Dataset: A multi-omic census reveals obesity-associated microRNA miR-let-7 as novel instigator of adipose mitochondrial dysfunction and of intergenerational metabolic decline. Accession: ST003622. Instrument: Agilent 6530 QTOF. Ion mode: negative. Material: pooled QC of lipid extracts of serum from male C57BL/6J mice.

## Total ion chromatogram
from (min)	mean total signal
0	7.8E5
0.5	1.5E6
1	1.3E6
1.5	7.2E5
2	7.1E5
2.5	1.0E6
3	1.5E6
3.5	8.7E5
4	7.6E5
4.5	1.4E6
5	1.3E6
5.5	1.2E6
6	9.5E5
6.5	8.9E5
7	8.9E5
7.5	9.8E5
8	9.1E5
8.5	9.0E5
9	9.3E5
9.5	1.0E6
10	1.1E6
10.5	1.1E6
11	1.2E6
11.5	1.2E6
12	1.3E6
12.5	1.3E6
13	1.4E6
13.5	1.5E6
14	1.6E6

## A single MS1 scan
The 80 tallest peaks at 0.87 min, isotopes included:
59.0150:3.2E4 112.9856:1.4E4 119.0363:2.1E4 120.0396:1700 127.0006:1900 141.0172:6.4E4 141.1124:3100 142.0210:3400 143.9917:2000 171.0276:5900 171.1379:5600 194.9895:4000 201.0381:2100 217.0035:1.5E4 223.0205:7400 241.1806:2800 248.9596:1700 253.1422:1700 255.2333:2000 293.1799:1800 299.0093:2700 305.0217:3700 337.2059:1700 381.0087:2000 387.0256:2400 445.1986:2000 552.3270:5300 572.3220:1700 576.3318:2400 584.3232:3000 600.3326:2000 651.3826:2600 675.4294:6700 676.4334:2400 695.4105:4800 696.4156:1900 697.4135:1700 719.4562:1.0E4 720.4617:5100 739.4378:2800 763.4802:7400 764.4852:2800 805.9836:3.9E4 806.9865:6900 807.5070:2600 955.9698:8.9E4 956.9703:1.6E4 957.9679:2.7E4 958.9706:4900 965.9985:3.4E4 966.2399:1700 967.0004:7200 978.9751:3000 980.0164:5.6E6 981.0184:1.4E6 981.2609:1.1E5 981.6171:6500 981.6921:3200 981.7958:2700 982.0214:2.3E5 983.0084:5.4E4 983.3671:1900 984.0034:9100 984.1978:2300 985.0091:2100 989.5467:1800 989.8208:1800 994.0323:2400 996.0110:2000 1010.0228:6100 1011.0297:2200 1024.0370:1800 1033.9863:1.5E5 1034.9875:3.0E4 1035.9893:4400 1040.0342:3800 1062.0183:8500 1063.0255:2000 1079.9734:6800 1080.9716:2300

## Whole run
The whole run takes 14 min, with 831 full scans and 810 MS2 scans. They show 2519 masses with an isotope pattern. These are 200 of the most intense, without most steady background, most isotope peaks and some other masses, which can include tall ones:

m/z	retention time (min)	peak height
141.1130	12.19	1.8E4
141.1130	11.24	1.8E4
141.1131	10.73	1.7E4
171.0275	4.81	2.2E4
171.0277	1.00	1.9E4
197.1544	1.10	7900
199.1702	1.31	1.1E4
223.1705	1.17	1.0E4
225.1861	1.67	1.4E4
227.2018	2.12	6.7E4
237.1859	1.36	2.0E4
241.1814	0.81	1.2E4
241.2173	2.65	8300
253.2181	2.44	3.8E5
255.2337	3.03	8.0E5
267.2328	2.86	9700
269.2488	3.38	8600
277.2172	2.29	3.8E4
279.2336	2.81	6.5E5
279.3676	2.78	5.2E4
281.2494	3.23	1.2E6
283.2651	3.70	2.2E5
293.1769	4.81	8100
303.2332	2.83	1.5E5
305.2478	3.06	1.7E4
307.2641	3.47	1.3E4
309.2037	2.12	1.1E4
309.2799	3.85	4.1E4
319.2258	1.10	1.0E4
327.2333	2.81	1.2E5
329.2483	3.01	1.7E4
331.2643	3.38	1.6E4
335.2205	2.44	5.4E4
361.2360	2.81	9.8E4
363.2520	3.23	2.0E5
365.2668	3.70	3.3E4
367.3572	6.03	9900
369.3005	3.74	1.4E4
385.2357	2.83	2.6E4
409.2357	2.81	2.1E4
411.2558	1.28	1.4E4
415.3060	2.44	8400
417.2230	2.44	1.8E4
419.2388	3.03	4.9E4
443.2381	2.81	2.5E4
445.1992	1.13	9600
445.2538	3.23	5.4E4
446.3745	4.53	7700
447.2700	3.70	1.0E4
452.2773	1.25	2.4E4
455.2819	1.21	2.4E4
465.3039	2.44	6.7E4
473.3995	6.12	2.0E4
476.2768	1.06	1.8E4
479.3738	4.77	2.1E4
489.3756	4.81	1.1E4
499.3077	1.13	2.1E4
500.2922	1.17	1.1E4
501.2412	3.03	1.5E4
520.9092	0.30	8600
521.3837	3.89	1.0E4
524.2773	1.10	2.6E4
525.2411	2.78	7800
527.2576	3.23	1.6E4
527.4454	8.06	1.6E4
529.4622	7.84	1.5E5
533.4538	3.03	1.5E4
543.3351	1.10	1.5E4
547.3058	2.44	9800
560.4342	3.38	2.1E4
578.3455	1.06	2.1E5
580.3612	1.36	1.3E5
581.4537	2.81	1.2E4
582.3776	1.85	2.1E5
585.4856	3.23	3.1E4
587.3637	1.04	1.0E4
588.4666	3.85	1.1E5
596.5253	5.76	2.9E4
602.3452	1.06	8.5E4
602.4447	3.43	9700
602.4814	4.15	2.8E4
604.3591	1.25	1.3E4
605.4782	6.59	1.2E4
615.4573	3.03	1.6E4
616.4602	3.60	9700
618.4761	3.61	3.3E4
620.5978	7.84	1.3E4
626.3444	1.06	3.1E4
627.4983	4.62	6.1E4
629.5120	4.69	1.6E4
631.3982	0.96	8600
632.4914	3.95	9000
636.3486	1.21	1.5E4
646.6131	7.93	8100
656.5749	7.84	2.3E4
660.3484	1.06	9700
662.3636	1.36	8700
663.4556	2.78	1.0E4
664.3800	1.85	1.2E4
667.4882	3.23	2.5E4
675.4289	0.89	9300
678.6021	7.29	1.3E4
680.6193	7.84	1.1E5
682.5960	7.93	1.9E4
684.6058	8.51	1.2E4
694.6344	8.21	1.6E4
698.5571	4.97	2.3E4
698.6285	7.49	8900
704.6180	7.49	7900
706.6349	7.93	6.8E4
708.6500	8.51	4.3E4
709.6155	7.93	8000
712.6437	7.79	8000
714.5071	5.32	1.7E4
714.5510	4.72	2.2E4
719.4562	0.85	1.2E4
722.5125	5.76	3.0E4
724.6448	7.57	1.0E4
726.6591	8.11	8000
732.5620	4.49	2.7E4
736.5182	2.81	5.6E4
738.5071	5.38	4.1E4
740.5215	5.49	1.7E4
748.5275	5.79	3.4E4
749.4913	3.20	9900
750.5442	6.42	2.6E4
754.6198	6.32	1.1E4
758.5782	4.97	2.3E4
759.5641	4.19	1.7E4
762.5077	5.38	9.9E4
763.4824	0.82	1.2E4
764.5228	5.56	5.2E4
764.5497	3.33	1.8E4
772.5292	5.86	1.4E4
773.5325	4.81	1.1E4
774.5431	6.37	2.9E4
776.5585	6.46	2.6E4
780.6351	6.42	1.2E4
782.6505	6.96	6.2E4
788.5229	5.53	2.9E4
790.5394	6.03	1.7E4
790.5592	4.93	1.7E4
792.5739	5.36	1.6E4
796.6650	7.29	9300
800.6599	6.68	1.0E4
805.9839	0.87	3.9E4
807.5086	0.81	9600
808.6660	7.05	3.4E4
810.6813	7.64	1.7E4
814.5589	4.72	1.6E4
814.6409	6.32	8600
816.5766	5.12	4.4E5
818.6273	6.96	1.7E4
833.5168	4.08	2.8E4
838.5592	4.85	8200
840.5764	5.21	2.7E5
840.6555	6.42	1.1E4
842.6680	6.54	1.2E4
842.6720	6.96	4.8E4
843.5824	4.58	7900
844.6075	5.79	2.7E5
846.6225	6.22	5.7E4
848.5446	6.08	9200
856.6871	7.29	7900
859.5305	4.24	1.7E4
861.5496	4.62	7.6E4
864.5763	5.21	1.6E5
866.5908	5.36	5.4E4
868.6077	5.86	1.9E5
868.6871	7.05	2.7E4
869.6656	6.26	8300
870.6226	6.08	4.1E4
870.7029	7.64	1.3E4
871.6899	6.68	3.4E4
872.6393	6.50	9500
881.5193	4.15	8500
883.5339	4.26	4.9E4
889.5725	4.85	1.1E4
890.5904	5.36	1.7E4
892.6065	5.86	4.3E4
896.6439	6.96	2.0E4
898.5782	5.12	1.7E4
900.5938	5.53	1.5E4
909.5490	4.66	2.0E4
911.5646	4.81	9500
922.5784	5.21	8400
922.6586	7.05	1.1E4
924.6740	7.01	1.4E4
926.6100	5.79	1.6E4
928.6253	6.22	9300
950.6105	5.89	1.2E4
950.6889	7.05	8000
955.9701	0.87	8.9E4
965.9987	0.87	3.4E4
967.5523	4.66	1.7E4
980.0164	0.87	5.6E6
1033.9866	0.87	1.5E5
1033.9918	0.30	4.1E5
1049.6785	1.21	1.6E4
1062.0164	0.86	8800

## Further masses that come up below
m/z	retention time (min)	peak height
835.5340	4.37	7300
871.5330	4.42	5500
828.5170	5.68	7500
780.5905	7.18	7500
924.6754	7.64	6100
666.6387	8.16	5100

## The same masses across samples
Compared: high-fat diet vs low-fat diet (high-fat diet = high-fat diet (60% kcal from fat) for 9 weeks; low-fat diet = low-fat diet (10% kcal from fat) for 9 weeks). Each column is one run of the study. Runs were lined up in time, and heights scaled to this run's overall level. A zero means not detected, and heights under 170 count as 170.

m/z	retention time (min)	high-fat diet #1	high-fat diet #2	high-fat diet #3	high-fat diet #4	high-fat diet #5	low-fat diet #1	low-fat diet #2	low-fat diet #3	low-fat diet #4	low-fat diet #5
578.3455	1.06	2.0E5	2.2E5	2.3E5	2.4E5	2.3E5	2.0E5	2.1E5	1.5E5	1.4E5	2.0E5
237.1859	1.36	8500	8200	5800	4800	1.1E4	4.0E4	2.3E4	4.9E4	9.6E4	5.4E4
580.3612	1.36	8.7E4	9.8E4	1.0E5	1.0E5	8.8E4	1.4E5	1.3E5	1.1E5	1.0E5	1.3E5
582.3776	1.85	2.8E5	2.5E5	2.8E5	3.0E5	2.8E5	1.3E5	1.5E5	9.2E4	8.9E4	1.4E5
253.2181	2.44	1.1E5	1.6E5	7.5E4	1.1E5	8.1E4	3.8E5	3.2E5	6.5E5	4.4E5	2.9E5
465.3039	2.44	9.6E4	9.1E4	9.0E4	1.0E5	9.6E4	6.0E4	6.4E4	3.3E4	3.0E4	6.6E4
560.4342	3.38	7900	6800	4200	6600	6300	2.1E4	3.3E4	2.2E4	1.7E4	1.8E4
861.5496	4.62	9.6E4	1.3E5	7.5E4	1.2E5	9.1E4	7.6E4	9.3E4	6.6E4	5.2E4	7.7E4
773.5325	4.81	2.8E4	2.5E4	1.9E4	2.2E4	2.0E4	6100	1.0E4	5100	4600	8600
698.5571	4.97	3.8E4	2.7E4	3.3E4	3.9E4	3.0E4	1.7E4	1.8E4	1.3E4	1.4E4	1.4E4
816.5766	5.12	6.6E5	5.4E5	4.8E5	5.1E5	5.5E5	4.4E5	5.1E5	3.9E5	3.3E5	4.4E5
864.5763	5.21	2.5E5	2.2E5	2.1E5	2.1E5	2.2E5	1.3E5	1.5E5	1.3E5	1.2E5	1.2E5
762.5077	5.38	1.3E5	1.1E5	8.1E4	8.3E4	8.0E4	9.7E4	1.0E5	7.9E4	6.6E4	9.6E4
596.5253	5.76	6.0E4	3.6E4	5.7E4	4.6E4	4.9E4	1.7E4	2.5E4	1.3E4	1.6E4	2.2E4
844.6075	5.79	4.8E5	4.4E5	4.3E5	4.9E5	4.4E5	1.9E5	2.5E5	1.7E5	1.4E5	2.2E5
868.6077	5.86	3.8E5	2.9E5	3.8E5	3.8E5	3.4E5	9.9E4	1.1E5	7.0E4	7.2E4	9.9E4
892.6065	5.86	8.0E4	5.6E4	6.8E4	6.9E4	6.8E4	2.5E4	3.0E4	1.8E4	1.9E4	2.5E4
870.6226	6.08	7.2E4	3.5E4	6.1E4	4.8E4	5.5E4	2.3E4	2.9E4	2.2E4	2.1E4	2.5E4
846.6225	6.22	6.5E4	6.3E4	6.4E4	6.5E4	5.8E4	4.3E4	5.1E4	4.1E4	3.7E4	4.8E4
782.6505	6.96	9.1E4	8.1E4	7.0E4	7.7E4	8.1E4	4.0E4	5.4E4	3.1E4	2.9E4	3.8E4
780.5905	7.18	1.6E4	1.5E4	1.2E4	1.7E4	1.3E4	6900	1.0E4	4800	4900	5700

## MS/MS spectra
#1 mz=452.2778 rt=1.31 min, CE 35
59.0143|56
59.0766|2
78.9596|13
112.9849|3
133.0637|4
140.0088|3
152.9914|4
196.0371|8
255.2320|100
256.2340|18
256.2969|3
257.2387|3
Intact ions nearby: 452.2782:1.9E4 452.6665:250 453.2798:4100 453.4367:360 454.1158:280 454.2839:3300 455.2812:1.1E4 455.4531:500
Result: Level 3: LPE 16:0 | C21H44NO7P | [M-H]-. Branching and the place of the chain on the backbone are not determined.
Fragment ions:
- 59.0143 C2H3O2-
- 78.9596 O3P-
- 196.0371 C5H11NO5P-
- 255.2320 C16H31O2-

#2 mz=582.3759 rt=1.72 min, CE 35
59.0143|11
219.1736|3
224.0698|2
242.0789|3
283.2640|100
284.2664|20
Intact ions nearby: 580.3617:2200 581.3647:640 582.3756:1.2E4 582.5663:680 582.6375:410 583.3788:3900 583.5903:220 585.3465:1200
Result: Tentatively the lipid LPC 18:0 (C26H54NO7P, [M+CH3COO]-).
Fragment ions:
- 59.0143 C2H3O2-
- 283.2640 C18H35O2-

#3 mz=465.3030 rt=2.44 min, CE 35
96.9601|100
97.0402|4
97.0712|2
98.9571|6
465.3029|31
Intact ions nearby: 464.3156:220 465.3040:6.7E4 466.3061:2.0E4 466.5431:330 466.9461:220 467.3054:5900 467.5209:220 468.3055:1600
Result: [M-H]- of C27H46O4S; best candidate, uncertain: cholesterol sulfate, CC(C)CCCC(C)C1CCC2C3CC=C4CC(OS(=O)(=O)O)CCC4(C)C3CCC12C. Likely class: Steroids and steroid derivatives.
Chance of each structure for C27H46O4S [M-H]-:
- cholesterol sulfate, CC(C)CCCC(C)C1CCC2C3CC=C4CC(OS(=O)(=O)O)CCC4(C)C3CCC12C, p=0.51
- not listed, p=0.49
Fragment ions:
- 96.9601 HO4S-
- 465.3029 C27H45O4S- precursor

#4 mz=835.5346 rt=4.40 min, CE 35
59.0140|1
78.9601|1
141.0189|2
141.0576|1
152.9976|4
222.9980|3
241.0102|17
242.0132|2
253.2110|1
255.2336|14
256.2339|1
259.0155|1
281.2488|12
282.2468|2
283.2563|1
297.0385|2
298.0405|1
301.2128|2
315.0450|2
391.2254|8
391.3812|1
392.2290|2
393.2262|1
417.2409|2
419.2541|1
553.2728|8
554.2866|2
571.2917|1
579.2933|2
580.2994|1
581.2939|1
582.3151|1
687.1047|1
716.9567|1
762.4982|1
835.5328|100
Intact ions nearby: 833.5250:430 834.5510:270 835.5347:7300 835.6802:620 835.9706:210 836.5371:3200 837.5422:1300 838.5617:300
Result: [M-H]- of PI 16:0_18:1, C43H81O13P (rule-based lipid annotation).
Fragment ions:
- 59.0140 C2H3O2-
- 255.2336 C16H31O2-
- 259.0155 C13H8O4P-
- 281.2488 C18H33O2-
- 297.0385 C9H14O9P-
- 391.2254 C19H36O6P-
- 417.2409 C21H38O6P-
- 579.2933 C27H48O11P-
- 835.5328 C43H80O13P- precursor

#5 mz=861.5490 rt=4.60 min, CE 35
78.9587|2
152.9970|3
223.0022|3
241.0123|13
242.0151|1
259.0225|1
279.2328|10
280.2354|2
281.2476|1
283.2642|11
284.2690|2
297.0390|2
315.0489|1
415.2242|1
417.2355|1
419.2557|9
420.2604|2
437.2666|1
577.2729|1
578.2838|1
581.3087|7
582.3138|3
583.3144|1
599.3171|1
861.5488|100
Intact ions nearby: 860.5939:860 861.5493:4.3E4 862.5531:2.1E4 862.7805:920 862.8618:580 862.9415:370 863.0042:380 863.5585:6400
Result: [M-H]- of PI 18:0_18:2, C45H83O13P (rule-based lipid annotation).
Fragment ions:
- 78.9587 O3P-
- 223.0022 C6H8O7P-
- 241.0123 C6H10O8P-
- 259.0225 C6H12O9P-
- 279.2328 C18H31O2-
- 281.2476 C18H33O2-
- 283.2642 C18H35O2-
- 315.0489 C9H16O10P-
- 415.2242 C21H36O6P-
- 419.2557 C21H40O6P-
- 437.2666 C21H42O7P-
- 581.3087 C27H50O11P-
- 599.3171 C27H52O12P-
- 861.5488 C45H82O13P- precursor

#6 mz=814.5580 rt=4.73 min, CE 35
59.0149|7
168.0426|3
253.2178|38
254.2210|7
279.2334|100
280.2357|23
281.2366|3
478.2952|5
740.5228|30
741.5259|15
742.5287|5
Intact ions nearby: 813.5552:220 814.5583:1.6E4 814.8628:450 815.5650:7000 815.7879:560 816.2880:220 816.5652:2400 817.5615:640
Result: [M+CH3COO]- of PC 16:1_18:2, C42H78NO8P (rule-based lipid annotation).
Fragment ions:
- 253.2178 C16H29O2-
- 279.2334 C18H31O2-
- 478.2952 C23H45NO7P-
- 740.5228 C41H75NO8P- (C3H6O2 lost)

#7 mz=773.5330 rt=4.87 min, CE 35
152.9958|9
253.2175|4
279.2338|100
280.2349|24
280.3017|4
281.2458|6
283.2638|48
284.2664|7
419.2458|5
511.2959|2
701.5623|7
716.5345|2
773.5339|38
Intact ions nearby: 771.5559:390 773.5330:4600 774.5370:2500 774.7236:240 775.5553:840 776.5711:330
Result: PG 18:0_18:2, C42H79O10P, [M-H]-; phosphatidylglycerol (or its isomer BMP) by its class-specific fragments.
Fragment ions:
- 152.9958 C3H6O5P-
- 279.2338 C18H31O2-
- 283.2638 C18H35O2-
- 773.5339 C42H78O10P- precursor

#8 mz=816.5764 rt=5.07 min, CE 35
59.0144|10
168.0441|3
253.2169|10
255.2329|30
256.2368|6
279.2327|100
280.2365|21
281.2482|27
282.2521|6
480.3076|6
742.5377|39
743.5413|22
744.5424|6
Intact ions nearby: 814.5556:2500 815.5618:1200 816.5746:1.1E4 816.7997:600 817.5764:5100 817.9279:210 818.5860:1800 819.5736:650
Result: The fragments point to phosphatidylcholine: PC 16:0_18:2, C42H80NO8P, [M+CH3COO]-.
Fragment ions:
- 59.0144 C2H3O2-
- 253.2169 C16H29O2-
- 255.2329 C16H31O2-
- 279.2327 C18H31O2-
- 281.2482 C18H33O2-
- 480.3076 C23H47NO7P-
- 742.5377 C41H77NO8P- (C3H6O2 lost)

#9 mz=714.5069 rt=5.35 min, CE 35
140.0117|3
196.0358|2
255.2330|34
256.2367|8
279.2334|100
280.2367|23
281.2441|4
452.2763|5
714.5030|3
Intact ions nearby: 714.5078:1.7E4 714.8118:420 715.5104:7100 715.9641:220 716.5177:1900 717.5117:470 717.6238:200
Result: PE 16:0_18:2, C39H74NO8P, [M-H]-; phosphatidylethanolamine by its class-specific fragments.
Fragment ions:
- 255.2330 C16H31O2-
- 279.2334 C18H31O2-
- 452.2763 C21H43NO7P-
- 714.5030 C39H73NO8P- precursor

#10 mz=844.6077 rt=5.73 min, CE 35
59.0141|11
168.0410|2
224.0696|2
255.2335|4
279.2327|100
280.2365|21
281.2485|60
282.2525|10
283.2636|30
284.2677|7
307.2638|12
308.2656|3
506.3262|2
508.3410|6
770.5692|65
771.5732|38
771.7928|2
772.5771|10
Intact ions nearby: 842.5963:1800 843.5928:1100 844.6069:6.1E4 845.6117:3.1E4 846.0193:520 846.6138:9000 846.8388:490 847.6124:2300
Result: [M+CH3COO]- of PC 36:2, C44H84NO8P (rule-based lipid annotation).
Fragment ions:
- 59.0141 C2H3O2-
- 255.2335 C16H31O2-
- 279.2327 C18H31O2-
- 281.2485 C18H33O2-
- 283.2636 C18H35O2-
- 307.2638 C20H35O2-
- 508.3410 C25H51NO7P-
- 770.5692 C43H81NO8P- (C3H6O2 lost)

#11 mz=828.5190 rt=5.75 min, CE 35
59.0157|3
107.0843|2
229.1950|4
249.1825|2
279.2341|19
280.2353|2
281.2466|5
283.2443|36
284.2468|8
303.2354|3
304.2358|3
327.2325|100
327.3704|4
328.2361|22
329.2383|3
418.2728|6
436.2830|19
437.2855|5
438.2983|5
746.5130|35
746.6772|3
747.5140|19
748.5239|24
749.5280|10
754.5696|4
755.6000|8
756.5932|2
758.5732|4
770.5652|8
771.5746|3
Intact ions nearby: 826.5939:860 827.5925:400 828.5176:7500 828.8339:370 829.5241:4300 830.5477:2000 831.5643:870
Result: Tentatively the lipid PE 42:9;O (C47H76NO9P, [M-H]-).
Fragment ions:
- 229.1950 C17H25-
- 279.2341 C18H31O2-
- 283.2443 C21H31-
- 327.2325 C22H31O2-
- 418.2728 C21H41NO5P-
- 436.2830 C21H43NO6P-
- 438.2983 C21H45NO6P-
- 746.5130 C43H73NO7P- (C4H2O2 lost)

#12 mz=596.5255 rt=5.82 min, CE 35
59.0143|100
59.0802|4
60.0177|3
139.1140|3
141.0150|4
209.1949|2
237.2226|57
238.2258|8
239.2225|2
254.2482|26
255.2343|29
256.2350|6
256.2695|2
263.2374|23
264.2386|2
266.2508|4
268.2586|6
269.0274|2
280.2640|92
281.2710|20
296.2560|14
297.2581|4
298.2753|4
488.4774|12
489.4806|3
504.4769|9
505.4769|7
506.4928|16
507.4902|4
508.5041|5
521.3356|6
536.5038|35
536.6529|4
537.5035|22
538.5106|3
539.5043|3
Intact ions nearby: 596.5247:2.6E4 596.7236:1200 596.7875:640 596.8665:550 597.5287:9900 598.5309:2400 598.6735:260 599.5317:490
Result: Tentatively the lipid Cer 34:1;O2 (C34H67NO3, [M+CH3COO]-).
Fragment ions:
- 59.0143 C2H3O2-
- 237.2226 C16H29O-
- 254.2482 C16H32NO-
- 263.2374 C18H31O-
- 280.2640 C18H34NO-
- 504.4769 C33H62NO2- (C3H8O3 lost)
- 506.4928 C33H64NO2- (C3H6O3 lost)
- 536.5038 C34H66NO3- (C2H4O2 lost)

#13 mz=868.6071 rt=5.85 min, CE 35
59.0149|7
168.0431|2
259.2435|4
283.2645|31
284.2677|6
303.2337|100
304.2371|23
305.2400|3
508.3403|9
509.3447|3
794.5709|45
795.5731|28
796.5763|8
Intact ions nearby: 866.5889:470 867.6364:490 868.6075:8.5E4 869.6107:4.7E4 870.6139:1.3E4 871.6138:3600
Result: Level 3: PC 18:0_20:4 | C46H84NO8P | [M+CH3COO]-.
Fragment ions:
- 259.2435 C19H31-
- 283.2645 C18H35O2-
- 303.2337 C20H31O2-
- 508.3403 C25H51NO7P-
- 794.5709 C45H81NO8P- (C3H6O2 lost)

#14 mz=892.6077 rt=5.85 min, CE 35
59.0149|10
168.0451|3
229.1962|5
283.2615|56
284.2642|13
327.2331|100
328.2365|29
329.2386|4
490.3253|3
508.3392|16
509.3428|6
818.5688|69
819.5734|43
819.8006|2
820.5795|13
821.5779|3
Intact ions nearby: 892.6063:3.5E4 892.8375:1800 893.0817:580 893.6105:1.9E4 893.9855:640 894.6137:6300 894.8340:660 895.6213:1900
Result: Likely the lipid PC 40:6 (C48H84NO8P, [M+CH3COO]-).
Fragment ions:
- 229.1962 C17H25-
- 327.2331 C22H31O2-
- 508.3392 C25H51NO7P-
- 818.5688 C47H81NO8P- (C3H6O2 lost)

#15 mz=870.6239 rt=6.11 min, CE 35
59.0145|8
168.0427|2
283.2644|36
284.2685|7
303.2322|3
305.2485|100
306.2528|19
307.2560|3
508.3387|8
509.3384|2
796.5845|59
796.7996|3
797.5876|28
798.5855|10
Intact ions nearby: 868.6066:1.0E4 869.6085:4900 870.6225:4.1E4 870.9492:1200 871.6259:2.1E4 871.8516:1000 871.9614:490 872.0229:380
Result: phosphatidylcholine; PC 18:0_20:3; C46H86NO8P; [M+CH3COO]-.
Fragment ions:
- 59.0145 C2H3O2-
- 283.2644 C18H35O2-
- 305.2485 C20H33O2-
- 508.3387 C25H51NO7P-
- 796.5845 C45H83NO8P- (C3H6O2 lost)

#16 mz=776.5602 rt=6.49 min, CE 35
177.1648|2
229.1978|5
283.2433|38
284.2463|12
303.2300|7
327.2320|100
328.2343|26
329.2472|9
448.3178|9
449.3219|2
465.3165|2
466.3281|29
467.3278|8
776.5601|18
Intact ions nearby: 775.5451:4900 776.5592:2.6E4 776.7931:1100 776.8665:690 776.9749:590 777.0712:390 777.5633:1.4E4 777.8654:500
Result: PE O-40:6, C45H80NO7P, [M-H]- (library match). Belongs to ether phosphatidylethanolamine.
Fragment ions:
- 177.1648 C13H21-
- 283.2433 C21H31-
- 327.2320 C22H31O2-
- 329.2472 C22H33O2-
- 448.3178 C23H47NO5P-
- 466.3281 C23H49NO6P-
- 467.3278 C27H48O4P-
- 776.5601 C45H79NO7P- precursor

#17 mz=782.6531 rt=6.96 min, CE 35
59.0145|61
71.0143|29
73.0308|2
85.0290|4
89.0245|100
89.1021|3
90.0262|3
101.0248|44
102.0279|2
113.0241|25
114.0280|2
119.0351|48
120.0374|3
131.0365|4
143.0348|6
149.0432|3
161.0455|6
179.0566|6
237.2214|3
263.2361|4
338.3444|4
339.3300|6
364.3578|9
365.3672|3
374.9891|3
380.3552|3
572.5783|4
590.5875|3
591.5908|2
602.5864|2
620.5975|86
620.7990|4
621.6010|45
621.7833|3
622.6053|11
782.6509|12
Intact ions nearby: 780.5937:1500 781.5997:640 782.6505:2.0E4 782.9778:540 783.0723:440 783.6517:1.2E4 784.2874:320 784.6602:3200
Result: Lipid HexCer 40:1;O2 (C46H89NO8, [M-H]-); chains and positions are not fixed.
Fragment ions:
- 59.0145 C2H3O2-
- 71.0143 C3H3O2-
- 85.0290 C4H5O2-
- 89.0245 C3H5O3-
- 101.0248 C4H5O3-
- 113.0241 C5H5O3-
- 119.0351 C4H7O4-
- 143.0348 C6H7O4-
- 161.0455 C6H9O5-
- 179.0566 C6H11O6-
- 364.3578 C24H46NO-
- 620.5975 C40H78NO3-
- 782.6509 C46H88NO8- precursor

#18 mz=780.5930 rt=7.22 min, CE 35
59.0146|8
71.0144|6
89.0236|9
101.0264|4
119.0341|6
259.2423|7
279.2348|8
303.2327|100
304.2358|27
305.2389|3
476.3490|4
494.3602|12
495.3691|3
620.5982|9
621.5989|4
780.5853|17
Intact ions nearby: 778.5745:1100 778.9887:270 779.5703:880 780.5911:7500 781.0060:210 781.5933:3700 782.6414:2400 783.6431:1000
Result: C45H83NO7P-; most likely C45H84NO7P as [M-H]-. No structure assigned. Likely class: Glycerophospholipids.
Fragment ions:
- 59.0146 C2H3O2-
- 71.0144 C3H3O2-
- 89.0236 C3H5O3-
- 119.0341 C4H7O4-
- 259.2423 C19H31-
- 303.2327 C20H31O2-
- 494.3602 C25H53NO6P-
- 620.5982 C40H78NO3-
- 780.5853 C45H83NO7P- precursor

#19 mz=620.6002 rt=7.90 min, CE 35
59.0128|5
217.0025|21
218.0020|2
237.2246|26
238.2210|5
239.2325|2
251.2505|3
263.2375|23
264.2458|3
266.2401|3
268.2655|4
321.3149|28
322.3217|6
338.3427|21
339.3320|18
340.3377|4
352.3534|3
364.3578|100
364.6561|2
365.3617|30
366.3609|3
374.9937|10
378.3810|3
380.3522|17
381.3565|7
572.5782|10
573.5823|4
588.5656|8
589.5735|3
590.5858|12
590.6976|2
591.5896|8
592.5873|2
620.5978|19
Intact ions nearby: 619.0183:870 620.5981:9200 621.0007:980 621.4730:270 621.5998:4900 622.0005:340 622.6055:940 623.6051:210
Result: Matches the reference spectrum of Cer 40:1;O2: C40H79NO3, ion [M-H]-. Class: ceramide.
Fragment ions:
- 263.2375 C18H31O-
- 268.2655 C17H34NO-
- 321.3149 C22H41O-
- 338.3427 C22H44NO-
- 364.3578 C24H46NO-
- 380.3522 C24H46NO2-
- 572.5782 C39H74NO- (CH4O2 lost)
- 590.5858 C39H76NO2- (CH2O lost)
- 620.5978 C40H78NO3- precursor

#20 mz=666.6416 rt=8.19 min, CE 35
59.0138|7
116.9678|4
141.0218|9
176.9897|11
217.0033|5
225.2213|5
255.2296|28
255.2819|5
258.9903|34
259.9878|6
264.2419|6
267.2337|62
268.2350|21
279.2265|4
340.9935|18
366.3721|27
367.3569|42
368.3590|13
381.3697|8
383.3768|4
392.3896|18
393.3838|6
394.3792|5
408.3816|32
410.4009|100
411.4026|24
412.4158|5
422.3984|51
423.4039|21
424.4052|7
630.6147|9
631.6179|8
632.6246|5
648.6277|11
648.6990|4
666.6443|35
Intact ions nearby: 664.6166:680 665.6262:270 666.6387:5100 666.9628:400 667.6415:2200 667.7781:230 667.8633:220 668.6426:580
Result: Tentatively the lipid Cer 42:0;O3 (C42H85NO4, [M-H]-). A better scan would help confirm this.
Fragment ions:
- 59.0138 C2H3O2-
- 225.2213 C15H29O-
- 267.2337 C17H31O2-
- 367.3569 C24H47O2-
- 392.3896 C26H50NO-
- 410.4009 C26H52NO2-
- 412.4158 C26H54NO2-
- 422.3984 C27H52NO2-
- 648.6277 C42H82NO3- (H2O lost)
- 666.6443 C42H84NO4- precursor

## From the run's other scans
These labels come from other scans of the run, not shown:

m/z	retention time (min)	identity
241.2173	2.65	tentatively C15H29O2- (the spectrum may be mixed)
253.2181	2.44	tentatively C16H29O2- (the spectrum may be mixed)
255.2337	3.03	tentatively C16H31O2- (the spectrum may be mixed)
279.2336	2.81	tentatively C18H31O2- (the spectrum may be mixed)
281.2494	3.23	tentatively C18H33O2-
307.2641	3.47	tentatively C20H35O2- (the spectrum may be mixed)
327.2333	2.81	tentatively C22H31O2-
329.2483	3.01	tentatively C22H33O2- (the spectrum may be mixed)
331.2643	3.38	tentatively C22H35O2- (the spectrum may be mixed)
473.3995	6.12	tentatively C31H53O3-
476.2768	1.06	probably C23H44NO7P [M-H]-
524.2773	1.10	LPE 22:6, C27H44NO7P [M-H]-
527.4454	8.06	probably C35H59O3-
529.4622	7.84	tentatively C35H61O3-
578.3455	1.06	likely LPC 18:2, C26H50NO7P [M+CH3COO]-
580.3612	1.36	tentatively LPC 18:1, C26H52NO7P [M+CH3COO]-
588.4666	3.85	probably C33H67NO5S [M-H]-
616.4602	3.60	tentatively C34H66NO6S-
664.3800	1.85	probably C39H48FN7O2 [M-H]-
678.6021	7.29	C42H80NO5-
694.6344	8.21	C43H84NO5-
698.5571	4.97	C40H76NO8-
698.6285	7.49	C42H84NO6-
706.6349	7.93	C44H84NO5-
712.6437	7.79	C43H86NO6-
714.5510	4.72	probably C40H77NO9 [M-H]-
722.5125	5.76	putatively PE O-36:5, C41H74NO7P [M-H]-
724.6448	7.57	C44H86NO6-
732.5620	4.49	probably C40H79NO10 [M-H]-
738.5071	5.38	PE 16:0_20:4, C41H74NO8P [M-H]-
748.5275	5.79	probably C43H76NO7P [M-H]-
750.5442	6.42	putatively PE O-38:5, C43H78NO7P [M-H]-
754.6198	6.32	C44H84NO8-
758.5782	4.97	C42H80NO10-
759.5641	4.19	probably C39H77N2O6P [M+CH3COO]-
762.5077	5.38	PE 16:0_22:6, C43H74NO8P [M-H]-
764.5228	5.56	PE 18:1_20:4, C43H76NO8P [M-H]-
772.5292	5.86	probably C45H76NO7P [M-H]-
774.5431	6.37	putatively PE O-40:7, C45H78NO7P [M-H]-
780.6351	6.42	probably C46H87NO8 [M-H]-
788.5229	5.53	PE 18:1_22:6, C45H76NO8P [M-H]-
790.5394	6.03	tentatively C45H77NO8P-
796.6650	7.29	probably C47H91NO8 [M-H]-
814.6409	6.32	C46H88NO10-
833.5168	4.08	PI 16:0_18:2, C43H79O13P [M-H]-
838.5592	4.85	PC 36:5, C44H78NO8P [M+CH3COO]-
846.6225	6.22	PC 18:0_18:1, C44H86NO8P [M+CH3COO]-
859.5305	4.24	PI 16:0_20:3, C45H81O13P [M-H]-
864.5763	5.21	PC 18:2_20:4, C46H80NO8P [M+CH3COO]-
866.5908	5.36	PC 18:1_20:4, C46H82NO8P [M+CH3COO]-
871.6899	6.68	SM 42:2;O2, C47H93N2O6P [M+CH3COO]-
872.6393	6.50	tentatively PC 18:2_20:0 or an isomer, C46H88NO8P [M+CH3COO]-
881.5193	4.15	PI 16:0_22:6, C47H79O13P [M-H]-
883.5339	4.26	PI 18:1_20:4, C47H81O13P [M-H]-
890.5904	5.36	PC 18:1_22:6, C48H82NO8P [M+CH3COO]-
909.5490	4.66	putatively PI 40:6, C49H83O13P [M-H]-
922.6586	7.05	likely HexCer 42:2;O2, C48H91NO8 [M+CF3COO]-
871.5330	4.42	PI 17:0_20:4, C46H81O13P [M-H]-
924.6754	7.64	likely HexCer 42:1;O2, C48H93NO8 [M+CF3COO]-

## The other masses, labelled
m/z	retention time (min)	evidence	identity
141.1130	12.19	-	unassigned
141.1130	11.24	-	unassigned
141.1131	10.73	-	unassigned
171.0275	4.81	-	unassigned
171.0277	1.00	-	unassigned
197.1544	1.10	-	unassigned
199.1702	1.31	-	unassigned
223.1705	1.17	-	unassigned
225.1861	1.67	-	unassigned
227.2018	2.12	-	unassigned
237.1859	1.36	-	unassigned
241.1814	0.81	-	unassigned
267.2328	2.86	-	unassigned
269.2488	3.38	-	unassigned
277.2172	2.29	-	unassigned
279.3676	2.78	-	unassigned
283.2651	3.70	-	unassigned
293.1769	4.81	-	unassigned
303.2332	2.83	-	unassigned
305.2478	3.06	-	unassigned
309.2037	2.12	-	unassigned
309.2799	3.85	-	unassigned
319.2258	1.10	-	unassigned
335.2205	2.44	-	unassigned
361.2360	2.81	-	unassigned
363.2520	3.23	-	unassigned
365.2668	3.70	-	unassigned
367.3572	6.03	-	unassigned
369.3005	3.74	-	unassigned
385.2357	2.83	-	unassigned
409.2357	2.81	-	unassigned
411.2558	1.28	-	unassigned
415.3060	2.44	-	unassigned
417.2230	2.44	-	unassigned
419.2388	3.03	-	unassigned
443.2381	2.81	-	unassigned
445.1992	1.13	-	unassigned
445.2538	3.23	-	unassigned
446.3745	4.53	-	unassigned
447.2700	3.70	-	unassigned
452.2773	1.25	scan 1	LPE 16:0, C21H44NO7P [M-H]-
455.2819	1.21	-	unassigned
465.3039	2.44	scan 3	tentatively cholesterol sulfate, C27H46O4S [M-H]-
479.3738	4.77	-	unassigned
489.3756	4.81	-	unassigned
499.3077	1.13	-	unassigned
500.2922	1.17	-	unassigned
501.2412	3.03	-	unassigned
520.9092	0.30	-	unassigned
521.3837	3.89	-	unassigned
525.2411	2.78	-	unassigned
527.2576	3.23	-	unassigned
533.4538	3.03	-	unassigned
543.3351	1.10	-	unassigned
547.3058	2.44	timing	probably [M-H+CH3COONa]- of the molecule that gives 465.3039 (tentatively cholesterol sulfate)
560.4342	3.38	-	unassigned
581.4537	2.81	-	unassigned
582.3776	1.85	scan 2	tentatively LPC 18:0, C26H54NO7P [M+CH3COO]-
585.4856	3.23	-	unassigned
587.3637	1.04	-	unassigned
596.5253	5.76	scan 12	tentatively Cer 34:1;O2, C34H67NO3 [M+CH3COO]-
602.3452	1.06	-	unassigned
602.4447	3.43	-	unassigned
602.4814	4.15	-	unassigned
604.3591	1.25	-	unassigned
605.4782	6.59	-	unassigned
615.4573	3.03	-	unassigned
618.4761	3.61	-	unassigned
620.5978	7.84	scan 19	putatively Cer 40:1;O2, C40H79NO3 [M-H]-
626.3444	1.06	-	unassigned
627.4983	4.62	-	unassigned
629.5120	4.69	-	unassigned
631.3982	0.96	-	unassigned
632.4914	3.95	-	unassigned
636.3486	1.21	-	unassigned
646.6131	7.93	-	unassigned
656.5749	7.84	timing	probably [M+Cl]- of the molecule that gives 620.5978 (putatively Cer 40:1;O2)
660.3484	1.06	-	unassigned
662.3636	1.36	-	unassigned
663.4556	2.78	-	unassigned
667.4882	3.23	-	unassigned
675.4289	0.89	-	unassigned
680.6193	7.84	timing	probably [M+CH3COO]- of the molecule that gives 620.5978 (putatively Cer 40:1;O2)
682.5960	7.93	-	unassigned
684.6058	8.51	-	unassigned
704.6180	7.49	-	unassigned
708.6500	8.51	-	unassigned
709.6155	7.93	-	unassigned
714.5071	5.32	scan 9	PE 16:0_18:2, C39H74NO8P [M-H]-
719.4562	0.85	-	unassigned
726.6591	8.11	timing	probably [M+CH3COO]- of the molecule that gives 666.6387 (tentatively Cer 42:0;O3)
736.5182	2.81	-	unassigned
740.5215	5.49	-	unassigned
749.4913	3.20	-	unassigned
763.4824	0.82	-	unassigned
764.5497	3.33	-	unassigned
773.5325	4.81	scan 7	PG 18:0_18:2 or its isomer BMP, C42H79O10P [M-H]-
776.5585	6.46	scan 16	putatively PE O-40:6, C45H80NO7P [M-H]-
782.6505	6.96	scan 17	HexCer 40:1;O2, C46H89NO8 [M-H]-
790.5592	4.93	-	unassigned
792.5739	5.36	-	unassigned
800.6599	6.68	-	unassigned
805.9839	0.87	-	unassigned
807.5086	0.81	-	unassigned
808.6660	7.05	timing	probably [M-H]- of the molecule that gives 922.6586 (likely HexCer 42:2;O2)
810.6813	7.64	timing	probably [M-H]- of the molecule that gives 924.6754 (likely HexCer 42:1;O2)
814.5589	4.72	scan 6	PC 16:1_18:2, C42H78NO8P [M+CH3COO]-
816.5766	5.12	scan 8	PC 16:0_18:2, C42H80NO8P [M+CH3COO]-
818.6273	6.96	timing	probably [M+Cl]- of the molecule that gives 782.6505 (HexCer 40:1;O2)
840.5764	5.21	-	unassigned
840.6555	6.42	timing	probably [M+CH3COO]- of the molecule that gives 780.6351 (C46H87NO8)
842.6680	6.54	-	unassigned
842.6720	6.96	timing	probably [M+CH3COO]- of the molecule that gives 782.6505 (HexCer 40:1;O2)
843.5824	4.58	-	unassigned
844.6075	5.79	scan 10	PC 36:2, C44H84NO8P [M+CH3COO]-
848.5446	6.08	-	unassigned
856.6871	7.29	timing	probably [M+CH3COO]- of the molecule that gives 796.6650 (C47H91NO8)
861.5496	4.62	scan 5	PI 18:0_18:2, C45H83O13P [M-H]-
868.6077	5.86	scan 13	PC 18:0_20:4, C46H84NO8P [M+CH3COO]-
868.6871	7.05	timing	probably [M+CH3COO]- of the molecule that gives 922.6586 (likely HexCer 42:2;O2)
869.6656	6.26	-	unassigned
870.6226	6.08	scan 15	PC 18:0_20:3, C46H86NO8P [M+CH3COO]-
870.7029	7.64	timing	probably [M+CH3COO]- of the molecule that gives 924.6754 (likely HexCer 42:1;O2)
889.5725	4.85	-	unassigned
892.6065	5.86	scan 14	likely PC 40:6, C48H84NO8P [M+CH3COO]-
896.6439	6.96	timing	probably [M+CF3COO]- of the molecule that gives 782.6505 (HexCer 40:1;O2)
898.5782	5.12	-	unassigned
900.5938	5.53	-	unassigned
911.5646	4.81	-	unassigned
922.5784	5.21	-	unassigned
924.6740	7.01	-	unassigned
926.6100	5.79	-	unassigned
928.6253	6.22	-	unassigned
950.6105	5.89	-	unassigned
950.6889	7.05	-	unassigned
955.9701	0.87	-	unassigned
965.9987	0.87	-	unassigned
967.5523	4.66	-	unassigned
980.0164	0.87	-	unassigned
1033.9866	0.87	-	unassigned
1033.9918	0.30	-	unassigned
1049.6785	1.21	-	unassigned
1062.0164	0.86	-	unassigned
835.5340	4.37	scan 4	PI 16:0_18:1, C43H81O13P [M-H]-
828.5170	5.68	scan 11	tentatively PE 42:9;O, C47H76NO9P [M-H]-
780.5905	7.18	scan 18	probably C45H84NO7P [M-H]-
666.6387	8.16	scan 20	tentatively Cer 42:0;O3, C42H85NO4 [M-H]-

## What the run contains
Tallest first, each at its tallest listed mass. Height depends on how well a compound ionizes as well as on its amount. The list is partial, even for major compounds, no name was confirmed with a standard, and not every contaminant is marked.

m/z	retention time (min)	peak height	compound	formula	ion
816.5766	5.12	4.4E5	PC 16:0_18:2	C42H80NO8P	[M+CH3COO]-
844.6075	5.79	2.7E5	PC 36:2	C44H84NO8P	[M+CH3COO]-
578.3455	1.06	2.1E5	likely LPC 18:2	C26H50NO7P	[M+CH3COO]-
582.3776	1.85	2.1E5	tentatively LPC 18:0	C26H54NO7P	[M+CH3COO]-
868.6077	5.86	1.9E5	PC 18:0_20:4	C46H84NO8P	[M+CH3COO]-
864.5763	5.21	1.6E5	PC 18:2_20:4	C46H80NO8P	[M+CH3COO]-
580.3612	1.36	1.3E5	tentatively LPC 18:1	C26H52NO7P	[M+CH3COO]-
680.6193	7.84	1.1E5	putatively Cer 40:1;O2	C40H79NO3	probably [M+CH3COO]-
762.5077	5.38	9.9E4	PE 16:0_22:6	C43H74NO8P	[M-H]-
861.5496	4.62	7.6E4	PI 18:0_18:2	C45H83O13P	[M-H]-
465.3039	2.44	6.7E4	tentatively cholesterol sulfate	C27H46O4S	[M-H]-
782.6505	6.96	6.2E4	HexCer 40:1;O2	C46H89NO8	[M-H]-
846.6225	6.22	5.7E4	PC 18:0_18:1	C44H86NO8P	[M+CH3COO]-
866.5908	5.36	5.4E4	PC 18:1_20:4	C46H82NO8P	[M+CH3COO]-
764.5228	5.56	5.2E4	PE 18:1_20:4	C43H76NO8P	[M-H]-
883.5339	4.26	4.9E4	PI 18:1_20:4	C47H81O13P	[M-H]-
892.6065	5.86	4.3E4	likely PC 40:6	C48H84NO8P	[M+CH3COO]-
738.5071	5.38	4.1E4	PE 16:0_20:4	C41H74NO8P	[M-H]-
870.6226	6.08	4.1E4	PC 18:0_20:3	C46H86NO8P	[M+CH3COO]-
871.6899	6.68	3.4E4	SM 42:2;O2	C47H93N2O6P	[M+CH3COO]-
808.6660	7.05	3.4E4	likely HexCer 42:2;O2	C48H91NO8	probably [M-H]-
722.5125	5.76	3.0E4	putatively PE O-36:5	C41H74NO7P	[M-H]-
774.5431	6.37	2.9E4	putatively PE O-40:7	C45H78NO7P	[M-H]-
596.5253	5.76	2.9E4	tentatively Cer 34:1;O2	C34H67NO3	[M+CH3COO]-
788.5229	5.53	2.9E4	PE 18:1_22:6	C45H76NO8P	[M-H]-
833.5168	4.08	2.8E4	PI 16:0_18:2	C43H79O13P	[M-H]-
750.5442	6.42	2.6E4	putatively PE O-38:5	C43H78NO7P	[M-H]-
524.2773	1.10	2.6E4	LPE 22:6	C27H44NO7P	[M-H]-
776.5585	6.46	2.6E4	putatively PE O-40:6	C45H80NO7P	[M-H]-
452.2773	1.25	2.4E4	LPE 16:0	C21H44NO7P	[M-H]-
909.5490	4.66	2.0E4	putatively PI 40:6	C49H83O13P	[M-H]-
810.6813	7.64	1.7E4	likely HexCer 42:1;O2	C48H93NO8	probably [M-H]-
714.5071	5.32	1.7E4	PE 16:0_18:2	C39H74NO8P	[M-H]-
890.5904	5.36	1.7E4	PC 18:1_22:6	C48H82NO8P	[M+CH3COO]-
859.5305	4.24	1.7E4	PI 16:0_20:3	C45H81O13P	[M-H]-
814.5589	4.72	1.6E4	PC 16:1_18:2	C42H78NO8P	[M+CH3COO]-
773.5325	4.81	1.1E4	PG 18:0_18:2 or its isomer BMP	C42H79O10P	[M-H]-
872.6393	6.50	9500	tentatively PC 18:2_20:0 or an isomer	C46H88NO8P	[M+CH3COO]-
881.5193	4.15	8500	PI 16:0_22:6	C47H79O13P	[M-H]-
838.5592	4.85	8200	PC 36:5	C44H78NO8P	[M+CH3COO]-
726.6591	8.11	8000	tentatively Cer 42:0;O3	C42H85NO4	probably [M+CH3COO]-
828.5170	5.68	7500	tentatively PE 42:9;O	C47H76NO9P	[M-H]-
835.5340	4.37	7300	PI 16:0_18:1	C43H81O13P	[M-H]-
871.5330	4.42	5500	PI 17:0_20:4	C46H81O13P	[M-H]-

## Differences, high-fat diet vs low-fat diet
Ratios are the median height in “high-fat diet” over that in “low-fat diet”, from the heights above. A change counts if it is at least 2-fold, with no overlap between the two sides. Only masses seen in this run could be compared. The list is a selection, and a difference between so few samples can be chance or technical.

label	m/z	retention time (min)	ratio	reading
PC 18:0_20:4, C46H84NO8P [M+CH3COO]-	868.6077	5.86	3.8	more in high-fat diet
PG 18:0_18:2 or its isomer BMP, C42H79O10P [M-H]-	773.5325	4.81	3.6	more in high-fat diet
tentatively Cer 34:1;O2, C34H67NO3 [M+CH3COO]-	596.5253	5.76	2.9	more in high-fat diet
likely PC 40:6, C48H84NO8P [M+CH3COO]-	892.6065	5.86	2.7	more in high-fat diet
probably C45H84NO7P [M-H]-	780.5905	7.18	2.6	more in high-fat diet
PC 18:0_20:3, C46H86NO8P [M+CH3COO]-	870.6226	6.08	2.4	more in high-fat diet
C40H76NO8-	698.5571	4.97	2.4	more in high-fat diet
PC 36:2, C44H84NO8P [M+CH3COO]-	844.6075	5.79	2.3	more in high-fat diet
tentatively LPC 18:0, C26H54NO7P [M+CH3COO]-	582.3776	1.85	2.2	more in high-fat diet
HexCer 40:1;O2, C46H89NO8 [M-H]-	782.6505	6.96	2.1	more in high-fat diet
PC 18:2_20:4, C46H80NO8P [M+CH3COO]-	864.5763	5.21	1.7	not clearly different
tentatively cholesterol sulfate, C27H46O4S [M-H]-	465.3039	2.44	1.6	not clearly different
PC 18:0_18:1, C44H86NO8P [M+CH3COO]-	846.6225	6.22	1.49	not clearly different
PI 18:0_18:2, C45H83O13P [M-H]-	861.5496	4.62	1.3	not clearly different
PC 16:0_18:2, C42H80NO8P [M+CH3COO]-	816.5766	5.12	1.2	not clearly different
likely LPC 18:2, C26H50NO7P [M+CH3COO]-	578.3455	1.06	1.1	not clearly different
PE 16:0_22:6, C43H74NO8P [M-H]-	762.5077	5.38	0.86	not clearly different
tentatively LPC 18:1, C26H52NO7P [M+CH3COO]-	580.3612	1.36	0.75	not clearly different
unassigned	560.4342	3.38	0.31	less in high-fat diet
tentatively C16H29O2- (the spectrum may be mixed)	253.2181	2.44	0.29	less in high-fat diet
unassigned	237.1859	1.36	0.17	less in high-fat diet